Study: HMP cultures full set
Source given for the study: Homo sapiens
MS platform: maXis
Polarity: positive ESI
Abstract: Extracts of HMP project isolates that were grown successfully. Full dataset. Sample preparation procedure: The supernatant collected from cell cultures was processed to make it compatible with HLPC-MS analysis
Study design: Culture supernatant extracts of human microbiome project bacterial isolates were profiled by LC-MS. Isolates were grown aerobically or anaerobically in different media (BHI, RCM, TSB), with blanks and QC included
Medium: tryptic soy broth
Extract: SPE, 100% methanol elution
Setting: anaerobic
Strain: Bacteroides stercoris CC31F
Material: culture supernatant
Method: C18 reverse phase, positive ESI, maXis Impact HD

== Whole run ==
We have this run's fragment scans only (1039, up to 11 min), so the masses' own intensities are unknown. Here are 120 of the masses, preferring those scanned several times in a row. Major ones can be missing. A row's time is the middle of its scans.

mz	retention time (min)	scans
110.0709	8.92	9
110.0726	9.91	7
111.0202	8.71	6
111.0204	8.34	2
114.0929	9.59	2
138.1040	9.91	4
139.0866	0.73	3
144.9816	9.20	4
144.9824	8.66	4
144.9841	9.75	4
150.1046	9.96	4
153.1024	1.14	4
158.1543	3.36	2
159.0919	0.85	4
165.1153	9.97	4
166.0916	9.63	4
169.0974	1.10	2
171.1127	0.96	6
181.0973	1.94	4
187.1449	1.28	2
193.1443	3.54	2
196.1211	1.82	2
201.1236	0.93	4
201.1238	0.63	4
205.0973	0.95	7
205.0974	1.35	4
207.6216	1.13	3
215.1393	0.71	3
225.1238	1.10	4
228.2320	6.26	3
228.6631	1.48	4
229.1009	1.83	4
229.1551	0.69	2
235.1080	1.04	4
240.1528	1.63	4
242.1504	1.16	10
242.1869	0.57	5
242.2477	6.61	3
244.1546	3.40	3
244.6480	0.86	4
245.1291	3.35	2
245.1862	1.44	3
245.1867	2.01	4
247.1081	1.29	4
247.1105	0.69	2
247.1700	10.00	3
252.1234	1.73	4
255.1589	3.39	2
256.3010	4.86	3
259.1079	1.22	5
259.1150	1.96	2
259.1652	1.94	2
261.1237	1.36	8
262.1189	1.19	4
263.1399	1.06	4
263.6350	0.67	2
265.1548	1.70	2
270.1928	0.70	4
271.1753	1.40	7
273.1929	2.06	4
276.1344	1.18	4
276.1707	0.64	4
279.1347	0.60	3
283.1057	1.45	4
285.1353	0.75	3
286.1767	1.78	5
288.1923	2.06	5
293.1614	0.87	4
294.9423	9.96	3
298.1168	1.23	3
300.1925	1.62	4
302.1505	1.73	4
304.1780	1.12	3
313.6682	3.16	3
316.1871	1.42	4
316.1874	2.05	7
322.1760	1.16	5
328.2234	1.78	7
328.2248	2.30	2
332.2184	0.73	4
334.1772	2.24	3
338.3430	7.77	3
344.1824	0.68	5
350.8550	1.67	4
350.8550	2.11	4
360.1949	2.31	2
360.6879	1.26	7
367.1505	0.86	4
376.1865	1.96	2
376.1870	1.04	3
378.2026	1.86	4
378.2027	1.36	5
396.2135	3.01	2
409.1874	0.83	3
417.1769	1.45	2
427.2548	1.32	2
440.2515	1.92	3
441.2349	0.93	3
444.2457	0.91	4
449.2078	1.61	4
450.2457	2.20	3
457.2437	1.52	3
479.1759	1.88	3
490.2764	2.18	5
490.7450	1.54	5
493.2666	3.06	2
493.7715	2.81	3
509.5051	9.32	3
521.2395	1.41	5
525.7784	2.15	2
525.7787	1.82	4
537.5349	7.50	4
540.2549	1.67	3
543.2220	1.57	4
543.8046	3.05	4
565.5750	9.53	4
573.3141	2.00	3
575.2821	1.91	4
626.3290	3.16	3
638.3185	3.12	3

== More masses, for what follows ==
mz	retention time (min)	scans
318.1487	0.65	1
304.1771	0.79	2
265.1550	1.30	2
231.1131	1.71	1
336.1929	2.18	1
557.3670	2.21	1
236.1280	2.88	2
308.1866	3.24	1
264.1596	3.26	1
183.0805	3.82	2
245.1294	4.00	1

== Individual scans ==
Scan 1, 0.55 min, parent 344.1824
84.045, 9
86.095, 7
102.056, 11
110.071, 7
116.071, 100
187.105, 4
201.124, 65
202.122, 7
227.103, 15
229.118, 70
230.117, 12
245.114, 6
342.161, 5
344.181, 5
Tentatively Val-Glu-Pro, CC(C)C(N)C(=O)NC(CCC(=O)O)C(=O)N1CCCC1C(=O)O or a related isomer (C15H25N3O6, [M+H]+). Confidence 0.64.
Annotated peaks:
- 84.045: C4H6NO+
- 102.056: C4H8NO2+
- 110.071: C5H8N3+
- 116.071: C5H10NO2+
- 201.124: C9H17N2O3+
- 202.122: C13H16NO+
- 227.103: C10H15N2O4+
- 229.118: C10H17N2O4+
- 230.117: C14H16NO2+
- 245.114: C10H17N2O5+
- 344.181: precursor

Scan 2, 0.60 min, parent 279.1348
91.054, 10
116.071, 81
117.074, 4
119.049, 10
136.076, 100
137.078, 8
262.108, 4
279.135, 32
C14H18N2O4, seen as [M+H]+. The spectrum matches tyrosyl-proline, NC(Cc1ccc(O)cc1)C(=O)N1CCCC1C(=O)O (MSI level 2).
Annotated peaks:
- 91.054: C7H7+ benzyl/tropylium
- 116.071: C5H10NO2+ (*N1CCCC1C(=O)O)
- 119.049: C8H7O+
- 136.076: C8H10NO+ tyrosine immonium
- 262.108: C14H16NO4+
- 279.135: precursor

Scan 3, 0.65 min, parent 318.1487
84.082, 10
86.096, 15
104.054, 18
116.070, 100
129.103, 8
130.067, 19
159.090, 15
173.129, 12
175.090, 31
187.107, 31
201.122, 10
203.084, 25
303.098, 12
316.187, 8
Tentatively Met-Ala-Pro, CSCCC(N)C(=O)NC(C)C(=O)N1CCCC1C(=O)O or a related isomer (C13H23N3O4S, [M+H]+). Confidence 0.60.
Annotated peaks:
- 84.082: C5H10N+
- 86.096: C5H12N+
- 104.054: C4H10NS+
- 116.070: C5H10NO2+
- 159.090: C10H11N2+
- 173.129: C8H17N2O2+
- 175.090: C7H15N2OS+
- 187.107: C8H15N2O3+
- 201.122: C9H17N2O3+
- 203.084: C8H15N2O2S+

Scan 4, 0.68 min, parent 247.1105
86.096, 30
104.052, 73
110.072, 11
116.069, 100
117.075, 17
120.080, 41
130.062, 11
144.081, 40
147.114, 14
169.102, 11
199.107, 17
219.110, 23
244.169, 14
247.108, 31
Likely Methionylproline, CSCCC(N)C(=O)N1CCCC1C(=O)O or a close isomer (C10H18N2O3S, [M+H]+). Confidence 0.72. Likely class: Carboxylic acids and derivatives.
Annotated peaks:
- 86.096: C5H12N+
- 104.052: C4H10NS+
- 116.069: C5H10NO2+
- 120.080: C8H10N+
- 144.081: C10H10N+
- 199.107: C9H15N2O3+
- 247.108: precursor

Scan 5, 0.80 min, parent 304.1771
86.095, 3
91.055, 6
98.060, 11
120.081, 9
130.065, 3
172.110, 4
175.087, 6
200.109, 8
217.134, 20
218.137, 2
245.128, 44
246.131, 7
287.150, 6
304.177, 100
Likely N=C(N)NCCCC1NC(=O)C(Cc2ccccc2)NC1=O or a close isomer (C15H21N5O2, [M+H]+). Confidence 0.73. Likely class: Carboxylic acids and derivatives.
Annotated peaks:
- 91.055: C7H7+
- 98.060: C5H8NO+
- 120.081: C8H10N+
- 130.065: C9H8N+
- 175.087: C10H11N2O+
- 217.134: C13H17N2O+
- 245.128: C14H17N2O2+
- 287.150: C15H19N4O2+
- 304.177: precursor

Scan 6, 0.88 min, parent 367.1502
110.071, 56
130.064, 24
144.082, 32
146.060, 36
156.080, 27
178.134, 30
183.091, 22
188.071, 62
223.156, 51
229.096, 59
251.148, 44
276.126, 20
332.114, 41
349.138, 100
Likely 1-beta-D-Glucopyranosyl-L-tryptophan, NC(Cc1cn(C2OC(CO)C(O)C(O)C2O)c2ccccc12)C(=O)O or a close isomer (C17H22N2O7, [M+H]+). Confidence 0.81.
Annotated peaks:
- 130.064: C9H8N+
- 144.082: C10H10N+
- 146.060: C9H8NO+
- 156.080: C11H10N+
- 178.134: C12H18O+•
- 183.091: C12H11N2+
- 188.071: C11H10NO2+
- 223.156: C13H21NO2+•
- 229.096: C13H13N2O2+
- 332.114: C17H18NO6+
- 349.138: C17H21N2O6+

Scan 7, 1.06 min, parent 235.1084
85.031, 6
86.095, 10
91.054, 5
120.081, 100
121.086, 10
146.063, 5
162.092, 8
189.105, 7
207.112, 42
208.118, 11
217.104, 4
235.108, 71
Likely CYCLO(-PHE-SER), O=C1NC(Cc2ccccc2)C(=O)NC1CO or a close isomer (C12H14N2O3, [M+H]+). Confidence 0.72. Likely class: Carboxylic acids and derivatives.
Annotated peaks:
- 91.054: C7H7+
- 120.081: C8H10N+
- 162.092: C10H12NO+
- 207.112: C11H15N2O2+
- 235.108: precursor

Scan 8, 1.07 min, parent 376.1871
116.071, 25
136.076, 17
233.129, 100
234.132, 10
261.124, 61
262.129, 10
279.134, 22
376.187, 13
Likely Pro-Tyr-Pro, O=C(NC(Cc1ccc(O)cc1)C(=O)N1CCCC1C(=O)O)C1CCCN1 or a close isomer (C19H25N3O5, [M+H]+). Confidence 0.74.
Annotated peaks:
- 116.071: C5H10NO2+
- 136.076: C8H10NO+
- 233.129: C13H17N2O2+
- 261.124: C14H17N2O3+
- 279.134: C14H19N2O4+
- 376.187: precursor

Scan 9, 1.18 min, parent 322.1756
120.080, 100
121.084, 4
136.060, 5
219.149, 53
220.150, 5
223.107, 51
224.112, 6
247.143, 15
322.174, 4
Likely Val-Phe-Gly, CC(C)C(N)C(=O)NC(Cc1ccccc1)C(=O)NCC(=O)O or a close isomer (C16H23N3O4, [M+H]+). Confidence 0.79. Likely class: Polypeptides.
Annotated peaks:
- 120.080: C8H10N+
- 136.060: C4H10NO4+
- 219.149: C13H19N2O+
- 223.107: C11H15N2O3+
- 247.143: C14H19N2O2+
- 322.174: precursor

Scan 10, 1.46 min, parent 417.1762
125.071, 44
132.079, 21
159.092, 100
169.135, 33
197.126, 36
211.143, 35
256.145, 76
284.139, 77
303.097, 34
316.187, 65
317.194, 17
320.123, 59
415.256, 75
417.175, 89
Likely O=C(O)CC(NC(=O)C(Cc1c[nH]c2ccccc12)NC(=O)C1CCCN1)C(=O)O or a close isomer (C20H24N4O6, [M+H]+). Confidence 0.76.
Annotated peaks:
- 125.071: C6H9N2O+
- 159.092: C10H11N2+
- 169.135: C9H17N2O+
- 211.143: C11H19N2O2+
- 256.145: C15H18N3O+
- 284.139: C16H18N3O2+
- 303.097: C15H15N2O5+
- 316.187: C17H24N4O2+•
- 320.123: C15H18N3O5+
- 417.175: precursor

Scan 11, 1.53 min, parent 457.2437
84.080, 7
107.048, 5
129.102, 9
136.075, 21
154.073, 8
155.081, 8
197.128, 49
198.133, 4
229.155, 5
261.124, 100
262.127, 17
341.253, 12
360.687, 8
Tentatively Mabetailiamide, CC(C)C1NC(=O)C2CCCN2C(=O)C(Cc2ccc(O)cc2)NC(=O)C2CCCN2C1=O or a related isomer (C24H32N4O5, [M+H]+). Confidence 0.57. Likely class: Carboxylic acids and derivatives.
Annotated peaks:
- 84.080: C5H10N+
- 129.102: C6H13N2O+
- 136.075: C8H10NO+
- 155.081: C7H11N2O2+
- 197.128: C10H17N2O2+
- 229.155: C11H21N2O3+
- 261.124: C14H17N2O3+

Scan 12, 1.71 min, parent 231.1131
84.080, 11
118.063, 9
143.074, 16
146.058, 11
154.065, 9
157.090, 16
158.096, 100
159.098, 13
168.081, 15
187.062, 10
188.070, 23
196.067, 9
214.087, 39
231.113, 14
Tentatively Tetrahydroharman-3-carboxylic acid, CC1NC(C(=O)O)Cc2c1[nH]c1ccccc21 or a related isomer (C13H14N2O2, [M+H]+). Confidence 0.58.
Annotated peaks:
- 84.080: C5H10N+
- 143.074: C10H9N+•
- 154.065: C11H8N+
- 158.096: C11H12N+
- 168.081: C12H10N+
- 188.070: C11H10NO2+
- 214.087: C13H12NO2+
- 231.113: precursor
Chance of each structure for C13H14N2O2 [M+H]+:
- Tetrahydroharman-3-carboxylic acid, CC1NC(C(=O)O)Cc2c1[nH]c1ccccc21 0.21
- not listed 0.79

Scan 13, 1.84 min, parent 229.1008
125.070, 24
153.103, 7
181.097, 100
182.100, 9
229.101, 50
Tentatively cyclo(methionylpropyl), CSCCC1NC(=O)C2CCCN2C1=O or a related isomer (C10H16N2O2S, [M+H]+). Confidence 0.60.
Annotated peaks:
- 125.070: C6H9N2O+
- 153.103: C8H13N2O+
- 181.097: C9H13N2O2+
- 229.101: precursor

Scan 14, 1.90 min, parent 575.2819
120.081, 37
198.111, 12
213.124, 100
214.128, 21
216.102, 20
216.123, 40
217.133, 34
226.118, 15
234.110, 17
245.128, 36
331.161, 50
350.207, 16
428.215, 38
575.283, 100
Tentatively NC(=O)CCC(NC(=O)C1CCCN1C(=O)C1CCCN1C(=O)C(N)Cc1ccccc1)C(=O)NC(CO)C(=O)O or a related isomer (C27H38N6O8, [M+H]+). Confidence 0.70.
Annotated peaks:
- 120.081: C8H10N+
- 213.124: C10H17N2O3+
- 216.102: C13H14NO2+
- 217.133: C13H17N2O+
- 226.118: C10H16N3O3+
- 245.128: C14H17N2O2+
- 331.161: C13H23N4O6+
- 350.207: C18H28N3O4+
- 575.283: precursor

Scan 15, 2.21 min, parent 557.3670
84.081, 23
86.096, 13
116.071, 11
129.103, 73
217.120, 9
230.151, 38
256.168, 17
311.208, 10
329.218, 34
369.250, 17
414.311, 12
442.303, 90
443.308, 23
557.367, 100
Tentatively CCC(C)C(NC(=O)C(NC(=O)C(CCCCN)NC(=O)C(N)C(C)O)C(C)C)C(=O)N1CCCC1C(=O)O or a related isomer (C26H48N6O7, [M+H]+). Confidence 0.51.
Annotated peaks:
- 84.081: C5H10N+
- 86.096: C5H12N+
- 116.071: C5H10NO2+
- 129.103: C6H13N2O+
- 217.120: C10H13N6+
- 329.218: C15H29N4O4+
- 369.250: C18H33N4O4+
- 414.311: C25H40N3O2+
- 442.303: C21H40N5O5+
- 557.367: precursor
Chance of each structure for C26H48N6O7 [M+H]+:
- CCC(C)C(NC(=O)C(NC(=O)C(CCCCN)NC(=O)C(N)C(C)O)C(C)C)C(=O)N1CCCC1C(=O)O 0.16
- not listed 0.84

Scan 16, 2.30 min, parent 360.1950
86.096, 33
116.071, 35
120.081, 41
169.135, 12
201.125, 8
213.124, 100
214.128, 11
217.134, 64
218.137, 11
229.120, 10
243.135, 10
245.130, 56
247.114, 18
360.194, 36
Likely Phe-Pro-Pro, NC(Cc1ccccc1)C(=O)N1CCCC1C(=O)N1CCCC1C(=O)O or a close isomer (C19H25N3O4, [M+H]+). Confidence 0.71. Likely class: Polypeptides.
Annotated peaks:
- 86.096: C5H12N+
- 116.071: C5H10NO2+
- 120.081: C8H10N+
- 213.124: C10H17N2O3+
- 217.134: C13H17N2O+
- 229.120: C10H17N2O4+
- 243.135: C11H19N2O4+
- 360.194: precursor

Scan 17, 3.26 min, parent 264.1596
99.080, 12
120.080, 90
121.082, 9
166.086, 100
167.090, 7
[M+H]+, C15H21NO3, C(C)CCCC(=O)NC(Cc1ccccc1)C(=O)O, Phe-C6:0 [level 2].
Annotated peaks:
- 99.080: C6H11O+ (*C(=O)CCCCC)
- 120.080: C8H10N+ phenylalanine immonium
- 166.086: C9H12NO2+ (*NC(Cc1ccccc1)C(=O)O)

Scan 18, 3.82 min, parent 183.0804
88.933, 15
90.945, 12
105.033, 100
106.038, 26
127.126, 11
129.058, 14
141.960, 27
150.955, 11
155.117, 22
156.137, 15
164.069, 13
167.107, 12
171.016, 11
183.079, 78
Tentatively Benzophenone, O=C(c1ccccc1)c1ccccc1 or a related isomer (C13H10O, [M+H]+).

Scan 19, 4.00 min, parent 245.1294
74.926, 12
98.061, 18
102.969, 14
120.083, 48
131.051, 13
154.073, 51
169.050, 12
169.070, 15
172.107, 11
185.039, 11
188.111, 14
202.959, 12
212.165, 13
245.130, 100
Tentatively cyclo(L-Phe-D-Pro), O=C1NC(Cc2ccccc2)C(=O)N2CCCC12 or a related isomer (C14H16N2O2, [M+H]+). Much of the strong signal is not assigned to this ion.

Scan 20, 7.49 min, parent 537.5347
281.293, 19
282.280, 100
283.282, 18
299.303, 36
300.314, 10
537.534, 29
Tentatively N-[2-(hexadecanoylamino)ethyl]hexadecanamide, CCCCCCCCCCCCCCCC(=O)NCCNC(=O)CCCCCCCCCCCCCCC or a related isomer (C34H68N2O2, [M+H]+). Confidence 0.68. Likely class: Fatty Acyls.
Annotated peaks:
- 281.293: C18H37N2+
- 282.280: C18H36NO+
- 299.303: C18H39N2O+
- 537.534: precursor

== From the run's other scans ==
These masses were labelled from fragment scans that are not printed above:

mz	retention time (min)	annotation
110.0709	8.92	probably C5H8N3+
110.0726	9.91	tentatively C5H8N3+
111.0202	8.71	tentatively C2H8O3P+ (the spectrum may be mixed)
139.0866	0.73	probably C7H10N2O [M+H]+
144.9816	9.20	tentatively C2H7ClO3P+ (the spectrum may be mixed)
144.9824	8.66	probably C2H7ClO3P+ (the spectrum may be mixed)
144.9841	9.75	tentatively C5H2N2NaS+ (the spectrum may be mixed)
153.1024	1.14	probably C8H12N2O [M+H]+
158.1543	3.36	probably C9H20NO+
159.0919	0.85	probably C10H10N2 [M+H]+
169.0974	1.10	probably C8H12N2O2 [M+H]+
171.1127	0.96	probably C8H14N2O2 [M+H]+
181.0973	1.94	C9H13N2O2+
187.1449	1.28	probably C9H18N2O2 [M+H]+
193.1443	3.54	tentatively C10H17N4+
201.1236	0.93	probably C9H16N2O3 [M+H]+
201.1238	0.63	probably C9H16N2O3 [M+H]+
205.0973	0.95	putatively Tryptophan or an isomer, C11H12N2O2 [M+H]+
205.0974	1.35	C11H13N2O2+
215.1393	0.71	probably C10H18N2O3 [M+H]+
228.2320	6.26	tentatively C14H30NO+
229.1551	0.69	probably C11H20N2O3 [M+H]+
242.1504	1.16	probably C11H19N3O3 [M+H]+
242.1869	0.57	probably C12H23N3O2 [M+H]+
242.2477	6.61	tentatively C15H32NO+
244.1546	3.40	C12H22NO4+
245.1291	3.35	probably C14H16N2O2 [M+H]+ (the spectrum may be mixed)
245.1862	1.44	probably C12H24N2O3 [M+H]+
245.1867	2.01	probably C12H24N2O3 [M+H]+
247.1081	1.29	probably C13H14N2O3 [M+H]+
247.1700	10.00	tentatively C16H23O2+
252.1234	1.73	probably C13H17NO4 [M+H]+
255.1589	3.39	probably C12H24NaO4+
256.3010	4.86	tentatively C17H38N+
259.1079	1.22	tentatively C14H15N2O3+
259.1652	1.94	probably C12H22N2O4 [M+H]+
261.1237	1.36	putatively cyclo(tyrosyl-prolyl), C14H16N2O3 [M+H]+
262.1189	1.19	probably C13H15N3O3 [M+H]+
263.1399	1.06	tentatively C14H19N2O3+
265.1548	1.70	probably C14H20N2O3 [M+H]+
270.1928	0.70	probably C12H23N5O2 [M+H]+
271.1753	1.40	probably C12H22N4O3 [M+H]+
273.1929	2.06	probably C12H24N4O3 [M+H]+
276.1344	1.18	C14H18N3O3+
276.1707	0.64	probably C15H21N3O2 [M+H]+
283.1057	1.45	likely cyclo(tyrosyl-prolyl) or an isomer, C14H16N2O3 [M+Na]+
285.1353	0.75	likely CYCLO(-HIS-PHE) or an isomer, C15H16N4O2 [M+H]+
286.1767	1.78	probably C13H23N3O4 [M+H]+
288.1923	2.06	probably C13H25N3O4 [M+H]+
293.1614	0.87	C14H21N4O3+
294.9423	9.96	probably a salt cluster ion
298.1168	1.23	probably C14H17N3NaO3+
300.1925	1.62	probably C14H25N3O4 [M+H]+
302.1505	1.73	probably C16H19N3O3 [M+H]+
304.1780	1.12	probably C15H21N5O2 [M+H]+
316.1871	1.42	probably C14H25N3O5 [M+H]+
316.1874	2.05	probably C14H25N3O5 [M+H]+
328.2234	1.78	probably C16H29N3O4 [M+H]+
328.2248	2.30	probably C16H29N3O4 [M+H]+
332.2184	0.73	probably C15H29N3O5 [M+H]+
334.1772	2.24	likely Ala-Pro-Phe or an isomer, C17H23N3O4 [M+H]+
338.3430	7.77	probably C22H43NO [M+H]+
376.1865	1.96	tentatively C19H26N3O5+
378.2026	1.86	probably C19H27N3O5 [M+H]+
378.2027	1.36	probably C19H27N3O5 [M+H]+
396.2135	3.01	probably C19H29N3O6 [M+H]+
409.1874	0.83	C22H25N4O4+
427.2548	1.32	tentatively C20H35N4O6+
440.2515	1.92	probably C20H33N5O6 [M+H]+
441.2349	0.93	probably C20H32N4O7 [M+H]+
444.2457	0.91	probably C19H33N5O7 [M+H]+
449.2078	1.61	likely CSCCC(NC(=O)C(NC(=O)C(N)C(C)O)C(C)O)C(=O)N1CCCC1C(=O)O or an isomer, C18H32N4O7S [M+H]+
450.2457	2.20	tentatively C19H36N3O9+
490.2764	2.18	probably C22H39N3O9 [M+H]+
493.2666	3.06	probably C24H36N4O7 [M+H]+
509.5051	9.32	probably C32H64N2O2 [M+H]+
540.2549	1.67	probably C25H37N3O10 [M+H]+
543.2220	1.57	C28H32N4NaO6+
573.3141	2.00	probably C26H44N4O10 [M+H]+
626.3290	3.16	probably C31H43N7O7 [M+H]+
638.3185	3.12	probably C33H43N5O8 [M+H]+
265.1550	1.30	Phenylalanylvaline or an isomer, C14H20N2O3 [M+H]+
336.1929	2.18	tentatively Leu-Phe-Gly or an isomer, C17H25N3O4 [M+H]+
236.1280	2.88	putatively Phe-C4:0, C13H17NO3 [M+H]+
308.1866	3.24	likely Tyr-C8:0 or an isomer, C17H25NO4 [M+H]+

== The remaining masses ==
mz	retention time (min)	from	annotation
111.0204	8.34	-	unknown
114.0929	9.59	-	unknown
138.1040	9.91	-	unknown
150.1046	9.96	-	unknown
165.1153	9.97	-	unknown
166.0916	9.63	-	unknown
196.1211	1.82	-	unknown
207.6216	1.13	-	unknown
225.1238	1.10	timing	probably [M+H-NH3]+ of the molecule that gives 242.1504 (C11H19N3O3)
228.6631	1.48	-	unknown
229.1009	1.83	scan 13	tentatively cyclo(methionylpropyl) or an isomer, C10H16N2O2S [M+H]+
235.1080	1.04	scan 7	likely CYCLO(-PHE-SER) or an isomer, C12H14N2O3 [M+H]+
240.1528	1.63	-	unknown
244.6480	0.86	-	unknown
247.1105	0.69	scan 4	likely Methionylproline or an isomer, C10H18N2O3S [M+H]+
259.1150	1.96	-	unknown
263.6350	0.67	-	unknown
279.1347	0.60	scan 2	putatively tyrosyl-proline, C14H18N2O4 [M+H]+
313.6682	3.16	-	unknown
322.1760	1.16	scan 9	likely Val-Phe-Gly or an isomer, C16H23N3O4 [M+H]+
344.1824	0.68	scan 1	tentatively Val-Glu-Pro or an isomer, C15H25N3O6 [M+H]+
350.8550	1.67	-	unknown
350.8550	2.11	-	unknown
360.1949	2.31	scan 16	likely Phe-Pro-Pro or an isomer, C19H25N3O4 [M+H]+
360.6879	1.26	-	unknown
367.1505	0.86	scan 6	likely 1-beta-D-Glucopyranosyl-L-tryptophan or an isomer, C17H22N2O7 [M+H]+
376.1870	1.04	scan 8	likely Pro-Tyr-Pro or an isomer, C19H25N3O5 [M+H]+
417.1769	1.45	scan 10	likely O=C(O)CC(NC(=O)C(Cc1c[nH]c2ccccc12)NC(=O)C1CCCN1)C(=O)O or an isomer, C20H24N4O6 [M+H]+
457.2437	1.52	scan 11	tentatively Mabetailiamide or an isomer, C24H32N4O5 [M+H]+
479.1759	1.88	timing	probably [2M+Na]+ of the molecule that gives 229.1009 (tentatively cyclo(methionylpropyl) or an isomer)
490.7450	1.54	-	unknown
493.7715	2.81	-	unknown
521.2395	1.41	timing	probably [2M+H]+ of the molecule that gives 261.1237 (putatively cyclo(tyrosyl-prolyl))
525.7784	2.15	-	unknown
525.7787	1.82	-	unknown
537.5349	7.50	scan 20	tentatively N-[2-(hexadecanoylamino)ethyl]hexadecanamide or an isomer, C34H68N2O2 [M+H]+, usually a lab contaminant
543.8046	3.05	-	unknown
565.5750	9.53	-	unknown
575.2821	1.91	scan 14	tentatively NC(=O)CCC(NC(=O)C1CCCN1C(=O)C1CCCN1C(=O)C(N)Cc1ccccc1)C(=O)NC(CO)C(=O)O or an isomer, C27H38N6O8 [M+H]+
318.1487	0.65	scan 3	tentatively Met-Ala-Pro or an isomer, C13H23N3O4S [M+H]+
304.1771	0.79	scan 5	likely N=C(N)NCCCC1NC(=O)C(Cc2ccccc2)NC1=O or an isomer, C15H21N5O2 [M+H]+
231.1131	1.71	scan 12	tentatively Tetrahydroharman-3-carboxylic acid or an isomer, C13H14N2O2 [M+H]+
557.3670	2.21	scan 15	tentatively CCC(C)C(NC(=O)C(NC(=O)C(CCCCN)NC(=O)C(N)C(C)O)C(C)C)C(=O)N1CCCC1C(=O)O or an isomer, C26H48N6O7 [M+H]+
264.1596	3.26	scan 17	putatively Phe-C6:0, C15H21NO3 [M+H]+
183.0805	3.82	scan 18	tentatively Benzophenone or an isomer, C13H10O [M+H]+, usually a lab contaminant
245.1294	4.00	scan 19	tentatively cyclo(L-Phe-D-Pro) or an isomer, C14H16N2O2 [M+H]+ (the spectrum may be mixed)

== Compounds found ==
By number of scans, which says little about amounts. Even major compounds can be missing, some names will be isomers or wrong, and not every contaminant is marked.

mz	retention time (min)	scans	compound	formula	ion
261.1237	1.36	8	putatively cyclo(tyrosyl-prolyl)	C14H16N2O3	[M+H]+
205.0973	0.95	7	putatively Tryptophan or an isomer	C11H12N2O2	[M+H]+
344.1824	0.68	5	tentatively Val-Glu-Pro or an isomer	C15H25N3O6	[M+H]+
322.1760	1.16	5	likely Val-Phe-Gly or an isomer	C16H23N3O4	[M+H]+
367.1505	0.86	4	likely 1-beta-D-Glucopyranosyl-L-tryptophan or an isomer	C17H22N2O7	[M+H]+
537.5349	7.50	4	tentatively N-[2-(hexadecanoylamino)ethyl]hexadecanamide or an isomer, usually a lab contaminant	C34H68N2O2	[M+H]+
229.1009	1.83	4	tentatively cyclo(methionylpropyl) or an isomer	C10H16N2O2S	[M+H]+
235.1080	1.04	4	likely CYCLO(-PHE-SER) or an isomer	C12H14N2O3	[M+H]+
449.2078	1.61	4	likely CSCCC(NC(=O)C(NC(=O)C(N)C(C)O)C(C)O)C(=O)N1CCCC1C(=O)O or an isomer	C18H32N4O7S	[M+H]+
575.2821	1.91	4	tentatively NC(=O)CCC(NC(=O)C1CCCN1C(=O)C1CCCN1C(=O)C(N)Cc1ccccc1)C(=O)NC(CO)C(=O)O or an isomer	C27H38N6O8	[M+H]+
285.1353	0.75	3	likely CYCLO(-HIS-PHE) or an isomer	C15H16N4O2	[M+H]+
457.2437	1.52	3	tentatively Mabetailiamide or an isomer	C24H32N4O5	[M+H]+
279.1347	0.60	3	putatively tyrosyl-proline	C14H18N2O4	[M+H]+
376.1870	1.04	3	likely Pro-Tyr-Pro or an isomer	C19H25N3O5	[M+H]+
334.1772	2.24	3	likely Ala-Pro-Phe or an isomer	C17H23N3O4	[M+H]+
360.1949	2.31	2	likely Phe-Pro-Pro or an isomer	C19H25N3O4	[M+H]+
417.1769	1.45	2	likely O=C(O)CC(NC(=O)C(Cc1c[nH]c2ccccc12)NC(=O)C1CCCN1)C(=O)O or an isomer	C20H24N4O6	[M+H]+
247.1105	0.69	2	likely Methionylproline or an isomer	C10H18N2O3S	[M+H]+
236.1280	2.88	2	putatively Phe-C4:0	C13H17NO3	[M+H]+
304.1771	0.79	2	likely N=C(N)NCCCC1NC(=O)C(Cc2ccccc2)NC1=O or an isomer	C15H21N5O2	[M+H]+
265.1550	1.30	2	Phenylalanylvaline or an isomer	C14H20N2O3	[M+H]+
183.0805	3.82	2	tentatively Benzophenone or an isomer, usually a lab contaminant	C13H10O	[M+H]+
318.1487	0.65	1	tentatively Met-Ala-Pro or an isomer	C13H23N3O4S	[M+H]+
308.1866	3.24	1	likely Tyr-C8:0 or an isomer	C17H25NO4	[M+H]+
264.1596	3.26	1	putatively Phe-C6:0	C15H21NO3	[M+H]+
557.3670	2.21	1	tentatively CCC(C)C(NC(=O)C(NC(=O)C(CCCCN)NC(=O)C(N)C(C)O)C(C)C)C(=O)N1CCCC1C(=O)O or an isomer	C26H48N6O7	[M+H]+
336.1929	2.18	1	tentatively Leu-Phe-Gly or an isomer	C17H25N3O4	[M+H]+
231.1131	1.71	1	tentatively Tetrahydroharman-3-carboxylic acid or an isomer	C13H14N2O2	[M+H]+
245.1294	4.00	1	tentatively cyclo(L-Phe-D-Pro) or an isomer (the spectrum may be mixed)	C14H16N2O2	[M+H]+